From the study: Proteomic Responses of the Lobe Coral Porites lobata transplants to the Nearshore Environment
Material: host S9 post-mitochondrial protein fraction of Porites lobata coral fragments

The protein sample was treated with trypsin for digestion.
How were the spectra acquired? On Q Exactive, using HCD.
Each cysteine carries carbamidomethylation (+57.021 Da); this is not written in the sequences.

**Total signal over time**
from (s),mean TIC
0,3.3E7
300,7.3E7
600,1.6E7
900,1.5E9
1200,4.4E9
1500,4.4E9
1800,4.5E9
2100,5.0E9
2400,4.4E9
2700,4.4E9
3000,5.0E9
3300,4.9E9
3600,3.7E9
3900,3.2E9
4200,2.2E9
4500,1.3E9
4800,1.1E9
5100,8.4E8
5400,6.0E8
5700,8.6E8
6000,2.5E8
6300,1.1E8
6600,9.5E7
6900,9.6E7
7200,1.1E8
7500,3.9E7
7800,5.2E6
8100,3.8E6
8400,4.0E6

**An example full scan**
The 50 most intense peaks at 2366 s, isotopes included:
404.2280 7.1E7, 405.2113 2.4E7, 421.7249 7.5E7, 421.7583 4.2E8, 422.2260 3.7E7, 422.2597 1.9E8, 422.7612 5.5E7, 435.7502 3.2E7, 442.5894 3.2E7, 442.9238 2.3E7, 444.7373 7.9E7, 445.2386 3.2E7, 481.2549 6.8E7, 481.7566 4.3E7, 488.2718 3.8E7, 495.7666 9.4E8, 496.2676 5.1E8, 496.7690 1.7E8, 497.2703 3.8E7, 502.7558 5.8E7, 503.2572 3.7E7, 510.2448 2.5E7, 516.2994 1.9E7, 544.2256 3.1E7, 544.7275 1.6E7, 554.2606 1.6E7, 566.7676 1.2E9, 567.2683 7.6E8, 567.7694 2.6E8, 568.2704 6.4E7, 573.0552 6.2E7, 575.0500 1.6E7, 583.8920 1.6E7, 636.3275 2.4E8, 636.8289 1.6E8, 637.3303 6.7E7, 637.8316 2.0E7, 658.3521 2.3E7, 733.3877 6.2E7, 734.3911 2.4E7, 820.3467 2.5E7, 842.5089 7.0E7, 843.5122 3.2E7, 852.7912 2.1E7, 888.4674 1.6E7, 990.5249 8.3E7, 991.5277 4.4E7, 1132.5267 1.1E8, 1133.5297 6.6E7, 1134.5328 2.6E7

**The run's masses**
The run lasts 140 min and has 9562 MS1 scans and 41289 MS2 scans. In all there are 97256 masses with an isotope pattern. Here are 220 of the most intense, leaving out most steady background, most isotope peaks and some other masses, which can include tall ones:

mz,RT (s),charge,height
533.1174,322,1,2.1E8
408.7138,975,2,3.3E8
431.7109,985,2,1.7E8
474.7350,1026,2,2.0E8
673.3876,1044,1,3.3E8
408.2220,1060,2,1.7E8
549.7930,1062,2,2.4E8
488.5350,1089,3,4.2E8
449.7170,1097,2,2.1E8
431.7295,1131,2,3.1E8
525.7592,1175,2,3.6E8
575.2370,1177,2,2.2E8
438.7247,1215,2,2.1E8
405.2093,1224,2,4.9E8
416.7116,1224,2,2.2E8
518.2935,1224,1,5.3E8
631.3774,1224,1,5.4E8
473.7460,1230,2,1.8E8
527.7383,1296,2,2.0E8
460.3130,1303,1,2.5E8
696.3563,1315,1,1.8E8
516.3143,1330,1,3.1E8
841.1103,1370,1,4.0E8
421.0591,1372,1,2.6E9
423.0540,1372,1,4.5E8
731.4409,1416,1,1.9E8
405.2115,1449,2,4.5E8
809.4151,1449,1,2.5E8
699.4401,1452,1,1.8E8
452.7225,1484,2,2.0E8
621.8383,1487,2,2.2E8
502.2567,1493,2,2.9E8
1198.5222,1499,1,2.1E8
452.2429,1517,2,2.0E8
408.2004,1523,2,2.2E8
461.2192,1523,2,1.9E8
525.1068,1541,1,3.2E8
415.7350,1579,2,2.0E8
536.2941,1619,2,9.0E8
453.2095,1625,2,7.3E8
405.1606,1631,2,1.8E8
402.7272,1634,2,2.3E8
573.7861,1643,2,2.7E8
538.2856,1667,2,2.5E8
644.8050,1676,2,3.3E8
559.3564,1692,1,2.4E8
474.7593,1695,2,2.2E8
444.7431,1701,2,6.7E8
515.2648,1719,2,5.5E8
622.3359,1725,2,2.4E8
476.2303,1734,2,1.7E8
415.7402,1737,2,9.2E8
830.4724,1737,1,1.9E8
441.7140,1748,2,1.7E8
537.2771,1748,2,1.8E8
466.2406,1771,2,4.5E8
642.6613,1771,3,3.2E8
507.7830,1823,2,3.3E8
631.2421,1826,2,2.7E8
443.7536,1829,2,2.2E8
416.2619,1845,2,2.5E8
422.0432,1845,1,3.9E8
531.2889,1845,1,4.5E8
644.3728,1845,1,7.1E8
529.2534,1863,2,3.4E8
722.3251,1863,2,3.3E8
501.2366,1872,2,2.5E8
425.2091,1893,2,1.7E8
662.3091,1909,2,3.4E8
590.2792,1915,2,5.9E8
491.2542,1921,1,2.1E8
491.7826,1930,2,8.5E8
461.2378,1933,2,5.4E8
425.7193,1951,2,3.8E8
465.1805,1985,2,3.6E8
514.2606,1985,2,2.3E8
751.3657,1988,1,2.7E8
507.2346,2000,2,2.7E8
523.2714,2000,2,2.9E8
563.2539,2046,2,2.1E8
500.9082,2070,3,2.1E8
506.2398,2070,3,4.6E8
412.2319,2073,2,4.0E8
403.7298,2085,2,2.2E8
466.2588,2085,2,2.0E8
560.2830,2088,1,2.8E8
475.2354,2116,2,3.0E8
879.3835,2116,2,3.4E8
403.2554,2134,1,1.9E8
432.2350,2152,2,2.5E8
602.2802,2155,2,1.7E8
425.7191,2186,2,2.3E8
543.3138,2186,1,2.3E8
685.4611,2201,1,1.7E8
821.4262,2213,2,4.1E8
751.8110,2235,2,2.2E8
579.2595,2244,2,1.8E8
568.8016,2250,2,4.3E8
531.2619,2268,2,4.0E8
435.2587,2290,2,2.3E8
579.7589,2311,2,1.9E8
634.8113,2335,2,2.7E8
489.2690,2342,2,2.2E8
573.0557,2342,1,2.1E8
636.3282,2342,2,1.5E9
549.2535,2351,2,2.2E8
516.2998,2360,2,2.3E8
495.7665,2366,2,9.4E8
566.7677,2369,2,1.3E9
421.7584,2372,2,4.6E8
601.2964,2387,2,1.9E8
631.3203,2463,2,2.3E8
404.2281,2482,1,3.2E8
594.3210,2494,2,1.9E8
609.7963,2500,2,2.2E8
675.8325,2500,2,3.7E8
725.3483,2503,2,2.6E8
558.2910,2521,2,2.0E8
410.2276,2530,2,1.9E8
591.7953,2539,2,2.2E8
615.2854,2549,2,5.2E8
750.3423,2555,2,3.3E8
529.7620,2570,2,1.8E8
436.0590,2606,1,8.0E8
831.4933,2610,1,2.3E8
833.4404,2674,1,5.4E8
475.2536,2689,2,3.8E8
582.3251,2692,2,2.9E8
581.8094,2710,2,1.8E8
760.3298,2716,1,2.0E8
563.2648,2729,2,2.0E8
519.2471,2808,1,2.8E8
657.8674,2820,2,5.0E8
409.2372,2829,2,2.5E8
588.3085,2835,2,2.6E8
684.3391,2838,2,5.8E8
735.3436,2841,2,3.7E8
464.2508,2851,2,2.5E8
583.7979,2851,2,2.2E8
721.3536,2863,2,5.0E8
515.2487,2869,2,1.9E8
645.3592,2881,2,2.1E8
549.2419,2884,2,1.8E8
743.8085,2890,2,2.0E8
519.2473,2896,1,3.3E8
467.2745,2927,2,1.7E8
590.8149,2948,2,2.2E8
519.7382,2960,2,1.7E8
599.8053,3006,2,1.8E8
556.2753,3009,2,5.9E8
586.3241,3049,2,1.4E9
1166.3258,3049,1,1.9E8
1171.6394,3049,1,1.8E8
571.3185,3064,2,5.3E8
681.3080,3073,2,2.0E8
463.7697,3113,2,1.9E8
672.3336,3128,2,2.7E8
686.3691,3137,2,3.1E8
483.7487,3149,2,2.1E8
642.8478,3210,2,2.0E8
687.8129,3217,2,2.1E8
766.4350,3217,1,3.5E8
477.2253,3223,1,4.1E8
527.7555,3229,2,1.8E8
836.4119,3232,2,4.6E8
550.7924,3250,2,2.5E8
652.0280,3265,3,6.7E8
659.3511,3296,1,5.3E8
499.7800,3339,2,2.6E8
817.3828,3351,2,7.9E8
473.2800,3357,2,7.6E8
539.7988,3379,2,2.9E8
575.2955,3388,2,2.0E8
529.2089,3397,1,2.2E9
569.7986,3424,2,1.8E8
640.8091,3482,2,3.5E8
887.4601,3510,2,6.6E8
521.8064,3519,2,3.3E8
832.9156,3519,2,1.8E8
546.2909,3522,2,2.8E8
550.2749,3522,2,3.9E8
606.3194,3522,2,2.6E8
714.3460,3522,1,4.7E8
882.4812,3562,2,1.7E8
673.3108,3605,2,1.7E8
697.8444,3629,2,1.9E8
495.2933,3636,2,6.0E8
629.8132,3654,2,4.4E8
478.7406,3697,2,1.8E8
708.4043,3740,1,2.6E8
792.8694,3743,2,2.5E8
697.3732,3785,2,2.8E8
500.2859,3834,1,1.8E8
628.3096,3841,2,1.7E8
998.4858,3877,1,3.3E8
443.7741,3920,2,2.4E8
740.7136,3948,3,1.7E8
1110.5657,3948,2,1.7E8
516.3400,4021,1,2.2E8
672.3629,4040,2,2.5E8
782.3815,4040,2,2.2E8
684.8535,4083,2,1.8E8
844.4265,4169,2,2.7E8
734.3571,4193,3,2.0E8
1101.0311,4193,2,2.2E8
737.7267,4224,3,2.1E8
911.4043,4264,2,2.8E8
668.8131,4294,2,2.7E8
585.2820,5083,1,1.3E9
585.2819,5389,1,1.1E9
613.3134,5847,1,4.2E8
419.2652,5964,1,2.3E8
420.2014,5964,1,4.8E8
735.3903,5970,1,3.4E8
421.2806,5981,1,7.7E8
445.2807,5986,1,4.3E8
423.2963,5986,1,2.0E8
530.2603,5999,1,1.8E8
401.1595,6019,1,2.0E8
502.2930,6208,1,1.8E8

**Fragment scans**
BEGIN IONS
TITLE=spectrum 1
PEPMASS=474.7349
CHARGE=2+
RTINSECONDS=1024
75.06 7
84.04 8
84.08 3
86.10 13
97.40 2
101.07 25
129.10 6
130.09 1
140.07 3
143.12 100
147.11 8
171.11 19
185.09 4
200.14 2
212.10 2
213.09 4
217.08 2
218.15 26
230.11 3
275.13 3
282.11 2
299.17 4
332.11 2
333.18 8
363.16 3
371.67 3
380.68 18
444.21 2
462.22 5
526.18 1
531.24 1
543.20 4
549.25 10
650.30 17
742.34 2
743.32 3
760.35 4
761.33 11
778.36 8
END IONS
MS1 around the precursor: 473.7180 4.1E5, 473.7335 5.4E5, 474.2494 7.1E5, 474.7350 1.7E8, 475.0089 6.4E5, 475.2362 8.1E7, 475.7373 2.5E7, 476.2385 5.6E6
Ranked matches:
1. GIQTSEDAK, probability 99%
Protein: Calreticulin (PLOB_00030976, A0ABN8MUR4)
Assigned peaks: E-H2O immonium 84.04, K-NH3 immonium 84.08, L/I immonium 86.10, Q immonium 101.07, y1-H2O 129.10, y1-NH3 130.09, a2 143.12, y1 147.11, b2 171.11, y2-H2O 200.14, internal-QT-H2O 212.10, internal-SE 217.08, y2 218.15, internal-QT 230.11, y5^2+ 275.13, b3 299.17, internal-SED 332.11, y3 333.18, y7-H2O^2+ 380.68, y4-H2O 444.21, y4 462.22, y5-H2O 531.24, y5 549.25, y6 650.30, y7-H2O 760.35, y7-NH3 761.33, y7 778.36

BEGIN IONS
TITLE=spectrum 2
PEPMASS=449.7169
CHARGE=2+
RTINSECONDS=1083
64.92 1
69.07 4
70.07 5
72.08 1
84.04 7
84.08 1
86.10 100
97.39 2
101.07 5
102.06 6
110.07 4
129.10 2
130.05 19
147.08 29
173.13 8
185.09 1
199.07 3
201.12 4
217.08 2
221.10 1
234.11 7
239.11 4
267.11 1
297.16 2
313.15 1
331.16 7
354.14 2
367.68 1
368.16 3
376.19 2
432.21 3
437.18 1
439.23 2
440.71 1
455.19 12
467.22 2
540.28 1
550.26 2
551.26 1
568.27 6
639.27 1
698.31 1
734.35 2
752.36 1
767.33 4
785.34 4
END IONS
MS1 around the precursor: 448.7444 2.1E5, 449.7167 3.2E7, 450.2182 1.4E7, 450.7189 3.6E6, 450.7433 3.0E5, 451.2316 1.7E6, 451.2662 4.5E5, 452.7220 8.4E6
Ranked matches:
1. ISEHTPSQ, probability 99%
Protein: Fructose-bisphosphate aldolase (PLOB_00017641, A0ABN8NH48)
Assigned peaks: P immonium 70.07, E-H2O immonium 84.04, L/I immonium 86.10, Q immonium 101.07, E immonium 102.06, H immonium 110.07, y1-NH3 130.05, y1 147.08, a2 173.13, internal-PS 185.09, b2 201.12, y2-NH3 217.08, internal-HT-H2O 221.10, y2 234.11, internal-HT 239.11, internal-EH 267.11, y3-H2O 313.15, y3 331.16, internal-SEH 354.14, b7-H2O^2+ 367.68, internal-EHT 368.16, y4 432.21, a4 439.23, p-H2O^2+ 440.71, internal-SEHT 455.19, b4 467.22, a5 540.28, b5-H2O 550.26, y5-H2O 551.26, b5 568.27, y6 698.31, b7-H2O 734.35, b7 752.36, y7-H2O 767.33, y7 785.34

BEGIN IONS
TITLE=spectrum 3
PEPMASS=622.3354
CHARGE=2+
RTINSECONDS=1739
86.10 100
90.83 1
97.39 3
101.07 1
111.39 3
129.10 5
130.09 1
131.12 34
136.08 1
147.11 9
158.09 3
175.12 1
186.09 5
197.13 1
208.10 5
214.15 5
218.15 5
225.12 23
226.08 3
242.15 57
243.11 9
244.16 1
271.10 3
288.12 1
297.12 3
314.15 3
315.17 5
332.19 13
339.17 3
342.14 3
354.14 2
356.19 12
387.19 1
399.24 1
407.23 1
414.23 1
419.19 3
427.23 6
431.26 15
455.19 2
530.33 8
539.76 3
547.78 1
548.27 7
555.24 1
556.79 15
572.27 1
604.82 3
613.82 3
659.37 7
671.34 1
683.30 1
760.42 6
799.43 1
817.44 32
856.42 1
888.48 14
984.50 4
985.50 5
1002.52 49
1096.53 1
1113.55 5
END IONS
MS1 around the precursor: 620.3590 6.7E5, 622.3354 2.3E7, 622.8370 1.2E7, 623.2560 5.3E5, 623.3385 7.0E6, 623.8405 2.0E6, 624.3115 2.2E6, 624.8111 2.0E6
Ranked matches:
1. IQNAGTEVVNAK, probability 99%
Protein: Malate dehydrogenase (PLOB_00047533, A0ABN8PVY9)
Assigned peaks: L/I immonium 86.10, Q immonium 101.07, y1-H2O 129.10, y1-NH3 130.09, y1 147.11, internal-NA-CO 158.09, internal-NA 186.09, a2 214.15, y2 218.15, b2-NH3 225.12, b2 242.15, internal-QN 243.11, internal-GTE 288.12, internal-QNA 314.15, y3-NH3 315.17, y3 332.19, b3-NH3 339.17, b3 356.19, internal-GTEV 387.19, a4 399.24, y4-NH3 414.23, b4 427.23, y4 431.26, y5 530.33, y11-H2O^2+ 556.79, p-NH3^2+ 613.82, y6 659.37, y7 760.42, y8-H2O 799.43, y8 817.44, y9 888.48, y10-H2O 984.50, y10-NH3 985.50, y10 1002.52, y11-NH3 1113.55

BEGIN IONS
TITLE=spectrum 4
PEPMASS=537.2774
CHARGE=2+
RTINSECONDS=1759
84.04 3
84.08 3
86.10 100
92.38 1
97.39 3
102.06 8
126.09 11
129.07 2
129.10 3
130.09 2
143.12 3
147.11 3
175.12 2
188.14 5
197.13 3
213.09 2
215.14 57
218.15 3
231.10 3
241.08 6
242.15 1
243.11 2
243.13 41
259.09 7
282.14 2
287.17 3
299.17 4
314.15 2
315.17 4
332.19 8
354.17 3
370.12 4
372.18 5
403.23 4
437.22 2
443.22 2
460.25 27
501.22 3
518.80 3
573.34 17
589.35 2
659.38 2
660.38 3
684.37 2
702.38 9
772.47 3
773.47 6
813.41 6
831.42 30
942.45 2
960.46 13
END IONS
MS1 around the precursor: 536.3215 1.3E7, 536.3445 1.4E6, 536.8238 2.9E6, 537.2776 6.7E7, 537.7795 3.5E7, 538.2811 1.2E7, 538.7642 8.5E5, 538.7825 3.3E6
Ranked matches:
1. IEEELGANAK, probability 99%
Protein: Enolase (PLOB_00039438, A0ABN8MYC1)
Assigned peaks: E-H2O immonium 84.04, K-NH3 immonium 84.08, L/I immonium 86.10, E immonium 102.06, internal-GA 129.07, y1-H2O 129.10, y1-NH3 130.09, y1 147.11, a2 215.14, y2 218.15, internal-EE-CO 231.10, internal-EE-H2O 241.08, internal-LGA 242.15, internal-GAN 243.11, b2 243.13, internal-EE 259.09, y6^2+ 287.17, internal-GANA 314.15, y3-NH3 315.17, y3 332.19, b3-H2O 354.17, b3 372.18, y4 403.23, y5-NH3 443.22, y5 460.25, b4 501.22, y6 573.34, y7-H2O 684.37, y7 702.38, y8-H2O 813.41, y8 831.42, y9-H2O 942.45, y9 960.46

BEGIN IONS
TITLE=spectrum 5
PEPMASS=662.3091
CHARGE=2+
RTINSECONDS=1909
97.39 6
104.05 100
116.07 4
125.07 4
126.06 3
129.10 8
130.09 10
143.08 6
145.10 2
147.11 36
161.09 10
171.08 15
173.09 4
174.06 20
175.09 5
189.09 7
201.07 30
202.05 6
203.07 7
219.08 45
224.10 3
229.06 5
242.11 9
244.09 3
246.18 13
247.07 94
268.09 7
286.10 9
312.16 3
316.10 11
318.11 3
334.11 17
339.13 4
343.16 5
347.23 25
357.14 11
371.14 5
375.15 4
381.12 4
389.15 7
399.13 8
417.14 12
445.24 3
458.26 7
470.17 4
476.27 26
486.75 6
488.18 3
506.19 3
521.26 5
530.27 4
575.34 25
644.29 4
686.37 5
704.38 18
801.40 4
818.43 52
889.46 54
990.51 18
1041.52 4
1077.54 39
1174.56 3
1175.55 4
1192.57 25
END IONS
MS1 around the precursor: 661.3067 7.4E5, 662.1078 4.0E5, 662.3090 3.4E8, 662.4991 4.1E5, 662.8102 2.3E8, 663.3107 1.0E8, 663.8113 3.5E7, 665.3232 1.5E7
Ranked matches:
1. MDSTANEVETVK, probability 99%
Protein: Protein disulfide-isomerase (PLOB_00012322, A0ABN8QYD3)
Assigned peaks: M immonium 104.05, y1-H2O 129.10, y1-NH3 130.09, internal-TA-CO 145.10, y1 147.11, internal-ST-CO 161.09, internal-ST-H2O 171.08, internal-TA 173.09, internal-ST 189.09, internal-DS 203.07, a2 219.08, b2-H2O 229.06, internal-NE 244.09, y2 246.18, b2 247.07, b3-H2O 316.10, b3 334.11, internal-NEV 343.16, y3 347.23, internal-DSTA 375.15, b4-H2O 417.14, y8^2+ 445.24, y4-H2O 458.26, y4 476.27, y9-H2O^2+ 486.75, b5-H2O 488.18, b5 506.19, y10-H2O^2+ 530.27, y5 575.34, y6-H2O 686.37, y6 704.38, y7-NH3 801.40, y7 818.43, y8 889.46, y9 990.51, y10 1077.54, y11-H2O 1174.56, y11-H2O 13C 1175.55, y11 1192.57

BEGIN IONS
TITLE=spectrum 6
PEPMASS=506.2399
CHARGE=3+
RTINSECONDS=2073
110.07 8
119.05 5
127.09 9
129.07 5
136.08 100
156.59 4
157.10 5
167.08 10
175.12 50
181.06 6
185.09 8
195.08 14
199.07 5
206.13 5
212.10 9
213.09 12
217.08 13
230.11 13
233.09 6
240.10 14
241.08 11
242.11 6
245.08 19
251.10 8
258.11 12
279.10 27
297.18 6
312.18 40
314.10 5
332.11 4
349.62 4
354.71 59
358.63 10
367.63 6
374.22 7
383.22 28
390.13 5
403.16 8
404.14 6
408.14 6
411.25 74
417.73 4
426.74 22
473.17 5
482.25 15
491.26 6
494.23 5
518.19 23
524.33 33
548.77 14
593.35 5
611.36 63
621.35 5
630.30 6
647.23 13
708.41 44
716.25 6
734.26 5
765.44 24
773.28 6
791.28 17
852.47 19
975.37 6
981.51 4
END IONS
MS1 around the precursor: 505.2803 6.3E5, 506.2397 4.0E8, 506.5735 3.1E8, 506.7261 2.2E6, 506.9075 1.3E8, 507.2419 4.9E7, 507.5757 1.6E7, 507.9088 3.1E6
Ranked matches:
1. QEYDESGPSIVHR, probability 99%
Protein: a variant or close relative of Actin (PLOB_00035837, A0ABN8MVY4)
Assigned peaks: H immonium 110.07, Y immonium 136.08, y2^2+ 156.59, internal-PS-CO 157.10, internal-PS-H2O 167.08, y1 175.12, internal-PS 185.09, internal-ES-H2O 199.07, y3^2+ 206.13, internal-ES 217.08, a2 230.11, b2-H2O 240.10, b2-NH3 241.08, internal-SGP 242.11, internal-DE 245.08, internal-YD-CO 251.10, b2 258.11, internal-YD 279.10, y5-H2O^2+ 297.18, y2 312.18, internal-DES-H2O 314.10, internal-DES 332.11, y6^2+ 354.71, y7-H2O^2+ 374.22, y7^2+ 383.22, internal-EYD-H2O 390.13, b3-H2O 403.16, b3-NH3 404.14, internal-EYD 408.14, y3 411.25, y8-H2O^2+ 417.73, y8^2+ 426.74, y9-H2O^2+ 482.25, y9^2+ 491.26, b4-H2O 518.19, y4 524.33, y10^2+ 548.77, y5-H2O 593.35, y5 611.36, y11^2+ 630.30, b5-H2O 647.23, y6 708.41, b6-H2O 734.26, y7 765.44, b7-H2O 791.28, y8 852.47, b9-H2O 975.37, y9 981.51

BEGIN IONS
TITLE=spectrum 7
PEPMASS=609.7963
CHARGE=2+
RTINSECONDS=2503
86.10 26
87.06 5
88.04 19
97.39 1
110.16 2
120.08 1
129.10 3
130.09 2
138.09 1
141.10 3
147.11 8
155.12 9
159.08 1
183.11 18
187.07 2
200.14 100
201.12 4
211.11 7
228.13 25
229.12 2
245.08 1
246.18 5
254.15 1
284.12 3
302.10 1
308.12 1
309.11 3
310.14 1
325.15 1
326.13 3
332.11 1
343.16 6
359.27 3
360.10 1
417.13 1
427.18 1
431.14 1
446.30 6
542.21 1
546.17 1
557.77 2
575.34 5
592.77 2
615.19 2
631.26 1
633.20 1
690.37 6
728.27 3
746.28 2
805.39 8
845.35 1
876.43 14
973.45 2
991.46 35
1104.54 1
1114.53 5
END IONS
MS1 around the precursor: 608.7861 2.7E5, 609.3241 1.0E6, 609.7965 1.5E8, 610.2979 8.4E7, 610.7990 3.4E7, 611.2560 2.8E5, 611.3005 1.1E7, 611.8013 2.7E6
Ranked matches:
1. NLDADDESLVK, probability 99%
Protein: Rho GDP dissociation inhibitor (PLOB_00012321, A0ABN8R0Z6)
Assigned peaks: L/I immonium 86.10, a1 87.06, D immonium 88.04, y1-H2O 129.10, y1-NH3 130.09, y1 147.11, internal-DA-CO 159.08, internal-SL-H2O 183.11, internal-DA 187.07, a2 200.14, internal-SL 201.12, b2-NH3 211.11, b2 228.13, internal-LD 229.12, internal-DE 245.08, y2 246.18, internal-DAD 302.10, b3-H2O 325.15, b3-NH3 326.13, internal-DES 332.11, b3 343.16, y3 359.27, internal-DDE 360.10, internal-DADD 417.13, internal-ADDE 431.14, y4 446.30, y5 575.34, y6 690.37, y7 805.39, y8 876.43, y9-H2O 973.45, y9 991.46, y10 1104.54

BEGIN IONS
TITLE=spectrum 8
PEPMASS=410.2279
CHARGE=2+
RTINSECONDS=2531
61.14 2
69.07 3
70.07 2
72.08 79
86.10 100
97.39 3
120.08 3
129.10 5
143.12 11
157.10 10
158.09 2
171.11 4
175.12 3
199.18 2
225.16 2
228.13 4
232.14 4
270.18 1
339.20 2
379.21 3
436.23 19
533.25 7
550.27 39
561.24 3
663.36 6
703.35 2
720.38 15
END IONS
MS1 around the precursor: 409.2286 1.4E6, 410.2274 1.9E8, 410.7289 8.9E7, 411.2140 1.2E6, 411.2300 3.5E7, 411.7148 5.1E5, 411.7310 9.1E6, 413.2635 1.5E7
Ranked matches:
1. VGINGFGR, probability 99%
Protein: Glyceraldehyde-3-phosphate dehydrogenase (PLOB_00039799, A0ABN8N263)
Assigned peaks: V immonium 72.08, L/I immonium 86.10, F immonium 120.08, a2 129.10, internal-GI-CO 143.12, b2 157.10, y1-NH3 158.09, internal-GI 171.11, y1 175.12, internal-IN 228.13, y2 232.14, b3 270.18, y3 379.21, y4 436.23, y5-NH3 533.25, y5 550.27, y6 663.36, y7-NH3 703.35, y7 720.38

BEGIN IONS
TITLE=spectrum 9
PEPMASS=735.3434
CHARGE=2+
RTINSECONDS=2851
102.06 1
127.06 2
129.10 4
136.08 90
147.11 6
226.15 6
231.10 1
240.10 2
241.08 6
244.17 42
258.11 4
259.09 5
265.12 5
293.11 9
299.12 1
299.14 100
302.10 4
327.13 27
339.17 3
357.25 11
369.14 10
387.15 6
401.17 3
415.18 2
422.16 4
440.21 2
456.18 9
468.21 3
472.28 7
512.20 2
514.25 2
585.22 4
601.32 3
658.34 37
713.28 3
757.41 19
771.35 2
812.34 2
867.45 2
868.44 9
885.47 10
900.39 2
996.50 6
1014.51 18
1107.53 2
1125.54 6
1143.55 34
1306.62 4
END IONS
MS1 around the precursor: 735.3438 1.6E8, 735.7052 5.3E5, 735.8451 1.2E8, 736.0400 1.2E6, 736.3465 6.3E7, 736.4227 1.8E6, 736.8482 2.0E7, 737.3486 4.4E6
Ranked matches:
1. YYEEQVGEDLPK, probability 99%
Protein: phosphoenolpyruvate carboxykinase (GTP) (PLOB_00004381, A0ABN8QBF0)
Assigned peaks: E immonium 102.06, y1-H2O 129.10, Y immonium 136.08, y1 147.11, y2-H2O 226.15, internal-EE-CO 231.10, internal-EQ-H2O 240.10, internal-EE-H2O 241.08, y2 244.17, internal-EQ 258.11, internal-EE 259.09, internal-YE-CO 265.12, internal-YE 293.11, a2 299.14, internal-GED 302.10, b2 327.13, y3 357.25, internal-EEQ-H2O 369.14, internal-EEQ 387.15, internal-VGED 401.17, internal-GEDL 415.18, internal-YEE 422.16, b3 456.18, y4 472.28, b4 585.22, y5 601.32, y6 658.34, b5 713.28, y7 757.41, b6 812.34, y8-H2O 867.45, y8-NH3 868.44, y8 885.47, y9-H2O 996.50, y9 1014.51, y10-H2O 1125.54, y10 1143.55, y11 1306.62

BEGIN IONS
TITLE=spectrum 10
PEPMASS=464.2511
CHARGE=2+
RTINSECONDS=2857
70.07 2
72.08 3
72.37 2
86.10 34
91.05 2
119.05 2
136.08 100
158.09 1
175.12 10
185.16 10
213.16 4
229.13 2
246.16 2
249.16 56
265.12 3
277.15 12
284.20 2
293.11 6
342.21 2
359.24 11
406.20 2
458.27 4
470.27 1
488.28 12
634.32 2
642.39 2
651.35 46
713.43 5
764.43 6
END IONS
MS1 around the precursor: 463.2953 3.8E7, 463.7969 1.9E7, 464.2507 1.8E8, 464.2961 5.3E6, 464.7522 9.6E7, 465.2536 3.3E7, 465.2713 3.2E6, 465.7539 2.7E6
Ranked matches:
1. YLYEIAR, probability 99%
Protein: Albumin (ALB, P02769, Bos taurus), a common contaminant
Assigned peaks: L/I immonium 86.10, Y immonium 136.08, y1-NH3 158.09, y1 175.12, y2-NH3 229.13, y2 246.16, a2 249.16, internal-YE-CO 265.12, b2 277.15, internal-YE 293.11, y3-NH3 342.21, y3 359.24, internal-LYE 406.20, y4-H2O 470.27, y4 488.28, y5-NH3 634.32, y5 651.35, y6 764.43
Another precursor seems to contribute: IVAALPSVR [z=2] - b2 213.16, b3 284.20, y4 458.27, y6 642.39, y7 713.43

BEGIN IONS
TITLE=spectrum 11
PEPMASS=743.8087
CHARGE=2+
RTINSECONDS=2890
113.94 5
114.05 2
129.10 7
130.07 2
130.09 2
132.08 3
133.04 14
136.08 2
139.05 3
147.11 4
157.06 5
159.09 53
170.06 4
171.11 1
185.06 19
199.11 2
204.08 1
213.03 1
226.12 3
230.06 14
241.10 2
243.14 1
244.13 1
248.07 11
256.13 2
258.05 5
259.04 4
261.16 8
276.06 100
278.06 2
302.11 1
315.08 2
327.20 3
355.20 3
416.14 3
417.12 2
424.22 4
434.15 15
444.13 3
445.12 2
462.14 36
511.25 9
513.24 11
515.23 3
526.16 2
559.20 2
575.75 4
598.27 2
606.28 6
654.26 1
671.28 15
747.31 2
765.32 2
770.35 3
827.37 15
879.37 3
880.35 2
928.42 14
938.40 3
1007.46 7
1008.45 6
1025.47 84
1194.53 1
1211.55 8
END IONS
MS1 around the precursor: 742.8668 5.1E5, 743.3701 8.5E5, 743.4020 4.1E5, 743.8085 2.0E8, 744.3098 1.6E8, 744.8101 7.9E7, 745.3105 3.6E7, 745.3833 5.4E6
Ranked matches:
1. CDWPTGVCSYNK, probability 99%
Protein: Uncharacterized protein (PLOB_00001912, A0ABN8Q3T8)
Assigned peaks: y1-H2O 129.10, y1-NH3 130.09, a1 133.04, Y immonium 136.08, y1 147.11, W immonium 159.09, internal-PT-CO 171.11, internal-PT 199.11, y2-H2O 243.14, y2-NH3 244.13, a2 248.07, internal-PTG 256.13, b2-H2O 258.05, y2 261.16, b2 276.06, internal-DW 302.11, internal-PTGV 355.20, y3 424.22, a3 434.15, b3-H2O 444.13, b3 462.14, y4 511.25, y9^2+ 513.24, internal-PTGVC 515.23, b4 559.20, y10^2+ 606.28, y5-NH3 654.26, y5 671.28, y6 770.35, y7 827.37, y8 928.42, y9-H2O 1007.46, y9-NH3 1008.45, y9 1025.47, y10-NH3 1194.53, y10 1211.55

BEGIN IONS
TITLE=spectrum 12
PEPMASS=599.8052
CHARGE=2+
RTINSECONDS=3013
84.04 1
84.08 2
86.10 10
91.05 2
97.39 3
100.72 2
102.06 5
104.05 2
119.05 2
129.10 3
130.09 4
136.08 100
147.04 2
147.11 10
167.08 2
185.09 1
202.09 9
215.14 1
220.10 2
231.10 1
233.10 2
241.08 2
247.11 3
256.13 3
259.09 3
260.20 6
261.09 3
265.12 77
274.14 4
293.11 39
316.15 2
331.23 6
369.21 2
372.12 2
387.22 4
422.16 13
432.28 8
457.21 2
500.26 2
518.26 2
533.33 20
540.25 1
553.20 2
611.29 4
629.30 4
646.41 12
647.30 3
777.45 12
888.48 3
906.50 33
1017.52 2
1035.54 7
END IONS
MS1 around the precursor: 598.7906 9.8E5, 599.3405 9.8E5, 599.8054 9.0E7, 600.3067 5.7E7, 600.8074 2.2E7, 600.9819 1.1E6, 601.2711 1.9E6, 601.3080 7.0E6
Ranked matches:
1. YEEMITTAIK, probability 99%
Protein: H15 domain-containing protein (PLOB_00010198, A0ABN8QVG7)
Assigned peaks: E-H2O immonium 84.04, K-NH3 immonium 84.08, L/I immonium 86.10, E immonium 102.06, M immonium 104.05, y1-H2O 129.10, y1-NH3 130.09, Y immonium 136.08, y1 147.11, internal-IT 215.14, internal-EE-CO 231.10, internal-EM-CO 233.10, internal-EE-H2O 241.08, internal-TTA-H2O 256.13, internal-EE 259.09, y2 260.20, internal-EM 261.09, a2 265.12, internal-TTA 274.14, b2 293.11, y3 331.23, internal-ITTA 387.22, b3 422.16, y4 432.28, y5 533.33, b4 553.20, y6 646.41, y7 777.45, y8-H2O 888.48, y8 906.50, y9-H2O 1017.52, y9 1035.54

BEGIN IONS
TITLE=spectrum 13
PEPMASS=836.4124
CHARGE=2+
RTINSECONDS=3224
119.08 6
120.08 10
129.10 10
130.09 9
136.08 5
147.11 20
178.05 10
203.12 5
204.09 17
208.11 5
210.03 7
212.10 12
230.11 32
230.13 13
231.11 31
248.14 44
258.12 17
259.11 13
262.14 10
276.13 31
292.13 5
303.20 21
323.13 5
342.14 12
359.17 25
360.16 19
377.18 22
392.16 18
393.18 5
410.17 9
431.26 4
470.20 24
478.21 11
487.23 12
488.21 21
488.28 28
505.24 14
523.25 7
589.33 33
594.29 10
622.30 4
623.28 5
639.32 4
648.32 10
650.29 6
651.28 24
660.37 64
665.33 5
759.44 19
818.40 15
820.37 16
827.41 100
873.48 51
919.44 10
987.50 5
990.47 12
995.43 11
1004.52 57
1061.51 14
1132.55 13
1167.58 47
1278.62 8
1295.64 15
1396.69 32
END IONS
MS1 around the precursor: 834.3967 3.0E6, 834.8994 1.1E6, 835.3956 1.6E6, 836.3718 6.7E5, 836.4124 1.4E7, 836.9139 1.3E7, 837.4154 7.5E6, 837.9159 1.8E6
Ranked matches:
1. QFTQYMNVATGQGVK, probability 99%
Protein: Uncharacterized protein (PLOB_00044627, A0ABN8PKS5)
Assigned peaks: F immonium 120.08, y1-H2O 129.10, y1-NH3 130.09, Y immonium 136.08, y1 147.11, internal-TQ-H2O 212.10, internal-TQ 230.11, a2 248.14, b2-H2O 258.12, b2-NH3 259.11, b2 276.13, internal-QY 292.13, y3 303.20, b3-H2O 359.17, b3-NH3 360.16, b3 377.18, internal-TQY 393.18, y4 431.26, b4-H2O 487.23, b4-NH3 488.21, y5 488.28, b4 505.24, y6 589.33, y12-H2O^2+ 639.32, y12^2+ 648.32, b5-H2O 650.29, b5-NH3 651.28, y7 660.37, y8 759.44, p-H2O^2+ 827.41, y9 873.48, y10-NH3 987.50, b8-NH3 995.43, y10 1004.52, y11 1167.58, y12-NH3 1278.62, y12 1295.64, y13 1396.69

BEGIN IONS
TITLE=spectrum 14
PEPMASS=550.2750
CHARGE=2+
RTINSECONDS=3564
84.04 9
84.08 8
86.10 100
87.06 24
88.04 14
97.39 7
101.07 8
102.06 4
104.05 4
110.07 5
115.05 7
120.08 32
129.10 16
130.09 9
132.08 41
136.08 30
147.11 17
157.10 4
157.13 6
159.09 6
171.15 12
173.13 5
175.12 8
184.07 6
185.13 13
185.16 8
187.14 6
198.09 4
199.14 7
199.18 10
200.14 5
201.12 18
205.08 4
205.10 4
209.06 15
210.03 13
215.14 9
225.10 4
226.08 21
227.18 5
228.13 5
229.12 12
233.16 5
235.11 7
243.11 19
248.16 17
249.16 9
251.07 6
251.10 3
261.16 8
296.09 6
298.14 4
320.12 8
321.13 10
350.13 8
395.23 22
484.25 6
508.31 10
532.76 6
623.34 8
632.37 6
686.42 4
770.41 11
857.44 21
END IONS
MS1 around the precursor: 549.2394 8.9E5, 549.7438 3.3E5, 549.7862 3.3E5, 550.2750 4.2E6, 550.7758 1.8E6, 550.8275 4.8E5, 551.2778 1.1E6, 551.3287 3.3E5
Ranked matches:
1. NQSFDIFTK, probability 99%
Protein: Beta/gamma crystallin 'Greek key' domain-containing protein (PLOB_00038349, A0ABN8P776)
Assigned peaks: Q-NH3 immonium 84.04, K-NH3 immonium 84.08, L/I immonium 86.10, a1 87.06, D immonium 88.04, Q immonium 101.07, F immonium 120.08, y1-H2O 129.10, y1-NH3 130.09, y1 147.11, internal-DI-CO 201.12, b2-H2O 225.10, b2-NH3 226.08, internal-DI 229.12, internal-IF-CO 233.16, internal-SF 235.11, b2 243.11, y2 248.16, internal-IF 261.16, internal-SFD 350.13, y3 395.23, y8-H2O^2+ 484.25, y4 508.31, y5 623.34, y6 770.41, y7 857.44

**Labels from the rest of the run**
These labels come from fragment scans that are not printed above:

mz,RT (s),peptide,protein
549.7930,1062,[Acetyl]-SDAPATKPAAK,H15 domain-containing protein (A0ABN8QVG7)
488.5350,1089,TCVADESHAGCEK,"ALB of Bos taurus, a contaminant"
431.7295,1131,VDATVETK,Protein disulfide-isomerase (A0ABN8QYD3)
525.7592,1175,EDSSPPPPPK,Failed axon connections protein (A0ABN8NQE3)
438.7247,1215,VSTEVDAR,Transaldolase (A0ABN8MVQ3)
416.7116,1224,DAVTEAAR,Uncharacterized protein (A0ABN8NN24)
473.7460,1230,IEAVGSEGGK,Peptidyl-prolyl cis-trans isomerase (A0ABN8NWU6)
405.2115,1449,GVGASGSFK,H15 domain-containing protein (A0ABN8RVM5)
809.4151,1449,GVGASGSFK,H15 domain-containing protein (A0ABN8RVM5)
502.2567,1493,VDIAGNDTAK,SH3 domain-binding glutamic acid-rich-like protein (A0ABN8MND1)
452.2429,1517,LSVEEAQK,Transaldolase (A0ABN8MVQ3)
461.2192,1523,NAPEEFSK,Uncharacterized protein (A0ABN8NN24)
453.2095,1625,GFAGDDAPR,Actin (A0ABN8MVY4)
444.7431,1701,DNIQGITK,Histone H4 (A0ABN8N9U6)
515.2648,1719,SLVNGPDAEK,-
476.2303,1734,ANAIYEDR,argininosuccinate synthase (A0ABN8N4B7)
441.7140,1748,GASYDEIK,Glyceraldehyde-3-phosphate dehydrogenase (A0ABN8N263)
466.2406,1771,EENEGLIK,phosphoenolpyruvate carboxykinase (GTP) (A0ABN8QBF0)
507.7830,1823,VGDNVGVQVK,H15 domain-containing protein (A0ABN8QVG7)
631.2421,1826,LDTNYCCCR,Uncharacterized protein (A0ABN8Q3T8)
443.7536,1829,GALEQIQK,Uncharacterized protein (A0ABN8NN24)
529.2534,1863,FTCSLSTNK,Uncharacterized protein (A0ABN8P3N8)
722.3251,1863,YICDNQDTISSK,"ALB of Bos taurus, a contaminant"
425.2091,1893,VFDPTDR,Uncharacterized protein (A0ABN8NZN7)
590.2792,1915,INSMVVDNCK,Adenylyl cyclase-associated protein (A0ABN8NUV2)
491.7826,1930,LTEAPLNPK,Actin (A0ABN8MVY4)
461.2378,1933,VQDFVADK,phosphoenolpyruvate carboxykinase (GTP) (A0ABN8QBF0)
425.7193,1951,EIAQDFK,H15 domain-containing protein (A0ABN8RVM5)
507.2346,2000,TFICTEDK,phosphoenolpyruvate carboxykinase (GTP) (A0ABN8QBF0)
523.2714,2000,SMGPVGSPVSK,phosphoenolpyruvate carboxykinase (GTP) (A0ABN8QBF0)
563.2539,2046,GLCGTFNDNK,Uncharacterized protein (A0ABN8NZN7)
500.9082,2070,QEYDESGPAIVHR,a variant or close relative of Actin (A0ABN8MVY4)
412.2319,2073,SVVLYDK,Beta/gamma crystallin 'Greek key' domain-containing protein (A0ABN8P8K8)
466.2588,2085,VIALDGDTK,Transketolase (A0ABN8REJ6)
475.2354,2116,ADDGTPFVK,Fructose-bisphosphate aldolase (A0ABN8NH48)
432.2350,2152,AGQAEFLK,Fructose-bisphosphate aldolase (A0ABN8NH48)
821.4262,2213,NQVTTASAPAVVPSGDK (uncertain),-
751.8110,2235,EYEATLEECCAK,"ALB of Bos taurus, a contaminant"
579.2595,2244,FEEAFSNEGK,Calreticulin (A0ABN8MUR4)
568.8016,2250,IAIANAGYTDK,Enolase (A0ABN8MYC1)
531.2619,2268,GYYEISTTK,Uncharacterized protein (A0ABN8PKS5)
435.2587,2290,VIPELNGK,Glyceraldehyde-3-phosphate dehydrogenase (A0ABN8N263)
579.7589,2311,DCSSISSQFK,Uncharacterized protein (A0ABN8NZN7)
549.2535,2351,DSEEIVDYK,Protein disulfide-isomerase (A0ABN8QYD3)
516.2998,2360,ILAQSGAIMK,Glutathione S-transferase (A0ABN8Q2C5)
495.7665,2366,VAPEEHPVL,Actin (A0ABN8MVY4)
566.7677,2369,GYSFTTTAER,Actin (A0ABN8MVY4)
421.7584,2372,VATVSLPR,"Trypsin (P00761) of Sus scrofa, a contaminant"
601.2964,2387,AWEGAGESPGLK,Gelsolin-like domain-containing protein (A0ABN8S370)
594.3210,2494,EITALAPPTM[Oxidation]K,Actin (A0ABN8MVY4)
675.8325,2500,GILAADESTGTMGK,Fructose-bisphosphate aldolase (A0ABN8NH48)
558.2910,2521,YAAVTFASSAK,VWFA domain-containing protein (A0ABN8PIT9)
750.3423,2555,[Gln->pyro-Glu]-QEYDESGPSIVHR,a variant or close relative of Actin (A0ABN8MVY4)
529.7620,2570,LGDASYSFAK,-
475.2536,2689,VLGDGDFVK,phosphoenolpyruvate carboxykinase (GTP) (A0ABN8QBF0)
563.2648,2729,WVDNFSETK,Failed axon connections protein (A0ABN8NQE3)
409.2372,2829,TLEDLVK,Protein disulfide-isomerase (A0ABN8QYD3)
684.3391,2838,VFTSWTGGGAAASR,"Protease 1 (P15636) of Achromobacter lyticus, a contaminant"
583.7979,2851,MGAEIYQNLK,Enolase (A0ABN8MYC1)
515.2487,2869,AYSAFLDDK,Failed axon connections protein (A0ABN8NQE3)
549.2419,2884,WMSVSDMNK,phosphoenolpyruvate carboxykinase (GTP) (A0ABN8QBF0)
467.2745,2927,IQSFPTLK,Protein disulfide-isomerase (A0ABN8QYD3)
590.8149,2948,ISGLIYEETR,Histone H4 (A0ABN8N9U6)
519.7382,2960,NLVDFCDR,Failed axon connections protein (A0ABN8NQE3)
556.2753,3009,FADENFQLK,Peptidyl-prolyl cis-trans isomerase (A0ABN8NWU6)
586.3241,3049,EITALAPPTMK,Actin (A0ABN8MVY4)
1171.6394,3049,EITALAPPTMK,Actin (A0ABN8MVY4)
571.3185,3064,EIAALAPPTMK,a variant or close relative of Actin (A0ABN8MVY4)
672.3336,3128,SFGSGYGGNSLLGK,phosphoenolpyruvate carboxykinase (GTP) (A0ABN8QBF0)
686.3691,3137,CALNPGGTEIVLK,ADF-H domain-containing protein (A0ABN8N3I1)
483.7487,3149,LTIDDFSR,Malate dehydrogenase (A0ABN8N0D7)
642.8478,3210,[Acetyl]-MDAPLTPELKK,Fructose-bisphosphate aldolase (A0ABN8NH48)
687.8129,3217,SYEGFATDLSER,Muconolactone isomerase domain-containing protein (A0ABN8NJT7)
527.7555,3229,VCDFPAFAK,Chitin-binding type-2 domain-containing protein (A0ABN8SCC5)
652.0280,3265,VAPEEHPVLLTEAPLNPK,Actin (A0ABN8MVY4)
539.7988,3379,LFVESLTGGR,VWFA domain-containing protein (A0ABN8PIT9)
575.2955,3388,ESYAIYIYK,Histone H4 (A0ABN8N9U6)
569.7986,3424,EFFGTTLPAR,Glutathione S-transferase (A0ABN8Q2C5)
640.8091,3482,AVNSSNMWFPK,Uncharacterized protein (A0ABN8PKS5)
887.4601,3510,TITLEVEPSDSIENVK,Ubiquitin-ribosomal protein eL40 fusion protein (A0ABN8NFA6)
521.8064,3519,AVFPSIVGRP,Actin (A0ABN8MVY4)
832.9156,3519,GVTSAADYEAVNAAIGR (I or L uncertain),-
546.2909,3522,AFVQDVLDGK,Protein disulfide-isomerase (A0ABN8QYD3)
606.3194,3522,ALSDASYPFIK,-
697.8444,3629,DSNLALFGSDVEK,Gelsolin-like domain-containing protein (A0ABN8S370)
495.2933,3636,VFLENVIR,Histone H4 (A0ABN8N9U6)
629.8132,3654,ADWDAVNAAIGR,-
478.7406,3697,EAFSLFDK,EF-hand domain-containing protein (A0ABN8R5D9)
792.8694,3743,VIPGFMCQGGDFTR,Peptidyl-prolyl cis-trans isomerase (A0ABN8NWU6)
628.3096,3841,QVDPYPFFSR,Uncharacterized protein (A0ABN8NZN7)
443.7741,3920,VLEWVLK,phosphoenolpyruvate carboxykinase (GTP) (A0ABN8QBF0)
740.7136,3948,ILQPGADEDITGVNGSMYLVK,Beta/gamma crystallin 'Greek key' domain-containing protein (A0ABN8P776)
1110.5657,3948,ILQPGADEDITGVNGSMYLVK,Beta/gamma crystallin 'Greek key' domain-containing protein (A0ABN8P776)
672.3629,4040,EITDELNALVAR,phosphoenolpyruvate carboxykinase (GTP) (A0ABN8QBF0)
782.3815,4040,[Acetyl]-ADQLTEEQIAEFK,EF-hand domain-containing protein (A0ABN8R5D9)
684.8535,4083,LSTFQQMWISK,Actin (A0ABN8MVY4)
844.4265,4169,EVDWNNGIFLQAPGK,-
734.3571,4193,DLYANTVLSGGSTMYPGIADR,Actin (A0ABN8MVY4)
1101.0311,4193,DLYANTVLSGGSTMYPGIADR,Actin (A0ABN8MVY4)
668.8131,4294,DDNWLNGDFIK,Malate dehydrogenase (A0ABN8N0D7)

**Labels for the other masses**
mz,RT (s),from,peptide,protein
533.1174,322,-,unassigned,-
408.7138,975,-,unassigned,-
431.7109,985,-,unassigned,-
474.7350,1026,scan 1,GIQTSEDAK,Calreticulin (A0ABN8MUR4)
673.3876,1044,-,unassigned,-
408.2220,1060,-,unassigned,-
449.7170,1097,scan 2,ISEHTPSQ,Fructose-bisphosphate aldolase (A0ABN8NH48)
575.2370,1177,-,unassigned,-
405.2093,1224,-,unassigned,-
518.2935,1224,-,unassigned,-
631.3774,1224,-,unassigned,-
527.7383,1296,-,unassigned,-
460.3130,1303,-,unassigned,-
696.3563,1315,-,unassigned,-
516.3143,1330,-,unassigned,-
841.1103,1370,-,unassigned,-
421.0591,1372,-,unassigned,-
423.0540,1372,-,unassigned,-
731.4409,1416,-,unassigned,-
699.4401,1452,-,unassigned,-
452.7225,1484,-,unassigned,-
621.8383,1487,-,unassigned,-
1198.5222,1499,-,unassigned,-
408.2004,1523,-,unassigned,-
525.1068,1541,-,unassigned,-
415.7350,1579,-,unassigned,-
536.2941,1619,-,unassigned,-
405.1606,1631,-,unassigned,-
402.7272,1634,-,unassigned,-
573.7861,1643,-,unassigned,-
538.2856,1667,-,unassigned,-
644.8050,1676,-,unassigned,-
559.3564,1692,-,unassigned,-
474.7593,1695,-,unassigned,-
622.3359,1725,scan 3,IQNAGTEVVNAK,Malate dehydrogenase (A0ABN8PVY9)
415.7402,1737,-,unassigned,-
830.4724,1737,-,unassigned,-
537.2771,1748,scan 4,IEEELGANAK,Enolase (A0ABN8MYC1)
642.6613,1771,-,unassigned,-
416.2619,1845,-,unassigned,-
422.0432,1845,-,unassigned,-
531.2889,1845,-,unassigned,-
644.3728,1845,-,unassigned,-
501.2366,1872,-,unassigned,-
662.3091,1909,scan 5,MDSTANEVETVK,Protein disulfide-isomerase (A0ABN8QYD3)
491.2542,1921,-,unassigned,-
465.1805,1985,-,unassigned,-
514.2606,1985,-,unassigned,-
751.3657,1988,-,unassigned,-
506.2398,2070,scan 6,QEYDESGPSIVHR,a variant or close relative of Actin (A0ABN8MVY4)
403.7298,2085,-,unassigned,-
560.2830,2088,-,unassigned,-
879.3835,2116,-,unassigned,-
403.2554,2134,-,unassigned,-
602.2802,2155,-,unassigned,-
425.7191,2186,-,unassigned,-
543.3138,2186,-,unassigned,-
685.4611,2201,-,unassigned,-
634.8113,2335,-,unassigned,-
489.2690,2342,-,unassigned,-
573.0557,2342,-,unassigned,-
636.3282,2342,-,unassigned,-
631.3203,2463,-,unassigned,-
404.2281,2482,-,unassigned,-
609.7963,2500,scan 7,NLDADDESLVK,Rho GDP dissociation inhibitor (A0ABN8R0Z6)
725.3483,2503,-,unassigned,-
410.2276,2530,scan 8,VGINGFGR,Glyceraldehyde-3-phosphate dehydrogenase (A0ABN8N263)
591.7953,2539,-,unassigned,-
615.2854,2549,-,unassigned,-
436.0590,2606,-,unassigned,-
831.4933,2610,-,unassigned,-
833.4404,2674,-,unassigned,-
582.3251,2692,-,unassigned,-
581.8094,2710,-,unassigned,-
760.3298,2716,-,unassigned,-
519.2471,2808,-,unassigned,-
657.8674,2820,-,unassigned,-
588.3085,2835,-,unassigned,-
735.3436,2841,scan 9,YYEEQVGEDLPK,phosphoenolpyruvate carboxykinase (GTP) (A0ABN8QBF0)
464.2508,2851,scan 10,YLYEIAR,"ALB of Bos taurus, a contaminant"
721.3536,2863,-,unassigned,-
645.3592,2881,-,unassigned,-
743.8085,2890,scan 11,CDWPTGVCSYNK,Uncharacterized protein (A0ABN8Q3T8)
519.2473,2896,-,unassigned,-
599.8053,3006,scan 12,YEEMITTAIK,H15 domain-containing protein (A0ABN8QVG7)
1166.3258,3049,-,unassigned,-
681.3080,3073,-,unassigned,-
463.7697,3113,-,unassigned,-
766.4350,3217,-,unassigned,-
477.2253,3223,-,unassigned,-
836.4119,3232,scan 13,QFTQYMNVATGQGVK,Uncharacterized protein (A0ABN8PKS5)
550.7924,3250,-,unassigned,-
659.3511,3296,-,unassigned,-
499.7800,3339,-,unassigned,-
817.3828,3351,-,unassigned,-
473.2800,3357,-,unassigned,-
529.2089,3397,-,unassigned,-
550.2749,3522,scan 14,NQSFDIFTK,Beta/gamma crystallin 'Greek key' domain-containing protein (A0ABN8P776)
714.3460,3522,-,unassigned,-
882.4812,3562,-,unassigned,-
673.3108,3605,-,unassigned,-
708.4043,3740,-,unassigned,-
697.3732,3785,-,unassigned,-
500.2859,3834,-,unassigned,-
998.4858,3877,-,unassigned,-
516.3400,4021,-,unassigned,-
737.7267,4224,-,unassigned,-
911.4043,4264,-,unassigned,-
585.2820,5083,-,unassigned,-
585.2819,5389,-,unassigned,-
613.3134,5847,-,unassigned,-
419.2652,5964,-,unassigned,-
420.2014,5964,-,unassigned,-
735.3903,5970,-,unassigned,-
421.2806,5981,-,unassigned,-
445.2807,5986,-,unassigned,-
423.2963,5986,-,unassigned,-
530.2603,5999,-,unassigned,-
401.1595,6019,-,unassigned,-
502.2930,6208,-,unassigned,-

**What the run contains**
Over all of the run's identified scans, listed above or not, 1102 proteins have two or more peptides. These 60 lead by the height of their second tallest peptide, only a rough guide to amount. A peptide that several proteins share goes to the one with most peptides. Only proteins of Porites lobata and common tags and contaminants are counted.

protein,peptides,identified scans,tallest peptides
"Actin (PLOB_00035837, A0ABN8MVY4)",125,1027,2.1E9 1.9E9 1.8E9
"Histone H4 (PLOB_00004566, A0ABN8N9U6)",36,202,9.1E8 6.7E8 6.0E8
"Ubiquitin-ribosomal protein eL40 fusion protein (PLOB_00012380, A0ABN8NFA6)",8,50,6.6E8 5.1E8 8.4E7
"phosphoenolpyruvate carboxykinase (GTP) (PLOB_00004381, A0ABN8QBF0)",89,317,5.4E8 4.5E8 3.8E8
"H15 domain-containing protein (PLOB_00026455, A0ABN8RVM5)",35,167,6.1E8 4.5E8 3.8E8
"Uncharacterized protein (PLOB_00044627, A0ABN8PKS5)",14,61,4.6E8 4.0E8 3.5E8
"Albumin (ALB, P02769, Bos taurus), a common contaminant",41,363,4.2E8 3.4E8 3.3E8
"Protein disulfide-isomerase (PLOB_00012322, A0ABN8QYD3)",42,150,3.4E8 3.1E8 2.8E8
"Fructose-bisphosphate aldolase (PLOB_00017641, A0ABN8NH48)",41,136,3.7E8 3.0E8 2.5E8
"Peptidyl-prolyl cis-trans isomerase (PLOB_00030013, A0ABN8NWU6)",22,57,5.9E8 2.5E8 1.8E8
"H15 domain-containing protein (PLOB_00010198, A0ABN8QVG7)",4,13,3.3E8 2.4E8 1.8E8
"Enolase (PLOB_00039438, A0ABN8MYC1)",25,272,4.3E8 2.2E8 2.2E8
"Uncharacterized protein (PLOB_00022855, A0ABN8NN24)",9,21,2.2E8 2.2E8 1.9E8
"Malate dehydrogenase (PLOB_00045554, A0ABN8N0D7)",12,33,2.7E8 2.1E8 1.3E8
"Failed axon connections protein (PLOB_00025530, A0ABN8NQE3)",49,203,3.6E8 2.0E8 1.9E8
"Protease 1 (P15636, Achromobacter lyticus), a common contaminant",38,174,5.8E8 2.0E8 1.4E8
"VWFA domain-containing protein (PLOB_00043972, A0ABN8PIT9)",22,76,2.9E8 2.0E8 1.3E8
"Uncharacterized protein (PLOB_00001912, A0ABN8Q3T8)",23,63,2.7E8 2.0E8 9.9E7
"Transaldolase (PLOB_00024972, A0ABN8MVQ3)",21,59,2.1E8 2.0E8 1.2E8
"Uncharacterized protein (PLOB_00033580, A0ABN8NZN7)",39,102,2.1E8 1.9E8 1.7E8
"Glyceraldehyde-3-phosphate dehydrogenase (PLOB_00039799, A0ABN8N263)",31,95,2.3E8 1.9E8 1.7E8
"Gelsolin-like domain-containing protein (PLOB_00030626, A0ABN8S370)",15,44,1.9E8 1.9E8 1.4E8
"Calreticulin (PLOB_00030976, A0ABN8MUR4)",27,102,2.0E8 1.8E8 1.5E8
"Glutathione S-transferase (PLOB_00001228, A0ABN8Q2C5)",21,70,2.3E8 1.8E8 1.6E8
"EF-hand domain-containing protein (PLOB_00014177, A0ABN8R5D9)",8,19,2.2E8 1.8E8 6.9E7
"Beta/gamma crystallin 'Greek key' domain-containing protein (PLOB_00038349, A0ABN8P776)",20,87,3.9E8 1.7E8 7.5E7
"Transketolase (PLOB_00019217, A0ABN8REJ6)",35,80,2.0E8 1.5E8 1.3E8
"Muconolactone isomerase domain-containing protein (PLOB_00020395, A0ABN8NJT7)",14,37,2.1E8 1.3E8 1.3E8
"Rab GDP dissociation inhibitor (PLOB_00019207, A0ABN8RGQ6)",38,108,1.2E8 1.2E8 1.0E8
"Thypedin (PLOB_00027377, A0ABN8NT82)",36,85,1.4E8 1.2E8 1.1E8
"Malate dehydrogenase (PLOB_00047533, A0ABN8PVY9)",35,68,2.4E8 1.2E8 9.6E7
"6-phosphogluconate dehydrogenase, decarboxylating (PLOB_00028950, A0ABN8NX24)",22,68,1.3E8 1.2E8 9.5E7
"14-3-3 domain-containing protein (PLOB_00036840, A0ABN8SBA4)",15,33,1.3E8 1.2E8 8.9E7
"Beta/gamma crystallin 'Greek key' domain-containing protein (PLOB_00038361, A0ABN8P7V8)",8,16,1.5E8 1.2E8 5.7E7
"Arginine kinase (PLOB_00011078, A0ABN8QZ33)",35,97,1.5E8 1.1E8 9.6E7
"argininosuccinate synthase (PLOB_00000660, A0ABN8N4B7)",31,78,1.7E8 1.1E8 8.3E7
"Fascin-like domain-containing protein (PLOB_00005541, A0ABN8QFW9)",21,49,1.6E8 1.1E8 1.1E8
"Elongation factor 1-alpha (PLOB_00001276, A0ABN8Q5G7)",12,31,1.4E8 1.1E8 7.8E7
"Heat shock protein 70 (PLOB_00036276, A0ABN8P3B1)",38,69,1.5E8 1.0E8 7.4E7
"SH3 domain-binding glutamic acid-rich-like protein (PLOB_00000515, A0ABN8MND1)",3,11,2.9E8 1.0E8 7.4E5
"Glycosyltransferase (PLOB_00009608, A0ABN8QT91)",24,68,1.3E8 9.8E7 5.8E7
"Catalase (PLOB_00046201, A0ABN8PNA4)",33,69,9.9E7 9.7E7 9.5E7
"EF-hand domain-containing protein (PLOB_00001529, A0ABN8Q2R1)",6,16,1.1E8 9.6E7 1.2E7
"protein disulfide-isomerase (PLOB_00040313, A0ABN8PCJ7)",18,45,1.1E8 9.5E7 8.4E7
"Transgelin (PLOB_00000053, A0ABN8MNQ7)",12,40,1.2E8 9.4E7 6.0E7
"Uncharacterized protein (PLOB_00044706, A0ABN8PKG7)",11,27,1.2E8 9.1E7 5.1E7
"EF-hand domain-containing protein (PLOB_00045306, A0ABN8PLS8)",41,96,1.2E8 9.0E7 8.5E7
"17-beta-hydroxysteroid dehydrogenase 14 (PLOB_00006510, A0ABN8N8V4)",16,32,9.1E7 8.9E7 6.7E7
"Uncharacterized protein (PLOB_00029709, A0ABN8RXD2)",11,18,1.0E8 8.7E7 2.5E7
"FERM domain-containing protein (PLOB_00032309, A0ABN8NYM4)",31,87,1.3E8 8.3E7 7.3E7
"Alpha-glucosidase (PLOB_00004535, A0ABN8N9R5)",51,103,1.1E8 8.0E7 7.8E7
"inorganic diphosphatase (PLOB_00001325, A0ABN8Q2F2)",10,27,8.2E7 8.0E7 4.3E7
"Uncharacterized protein (PLOB_00046126, A0ABN8PNG1)",9,26,1.5E8 8.0E7 5.9E7
"Thioredoxin domain-containing protein (PLOB_00000674, A0ABN8N4E5)",15,34,8.4E7 7.9E7 6.1E7
"14-3-3 domain-containing protein (PLOB_00041220, A0ABN8PBL3)",20,53,1.7E8 7.8E7 6.6E7
"Peptidase S1 domain-containing protein (PLOB_00016571, A0ABN8MUU0)",17,36,8.6E7 7.8E7 7.1E7
"Adenylyl cyclase-associated protein (PLOB_00029836, A0ABN8NUV2)",22,66,5.9E8 7.7E7 5.7E7
"Rho GDP dissociation inhibitor (PLOB_00012321, A0ABN8R0Z6)",7,26,2.2E8 7.7E7 5.1E7
"Phosphoinositide phospholipase C (PLOB_00037742, A0ABN8P9Y7)",11,39,7.7E7 7.6E7 6.1E7
"Uncharacterized protein (PLOB_00041984, A0ABN8PDR6)",20,55,9.0E7 7.5E7 7.0E7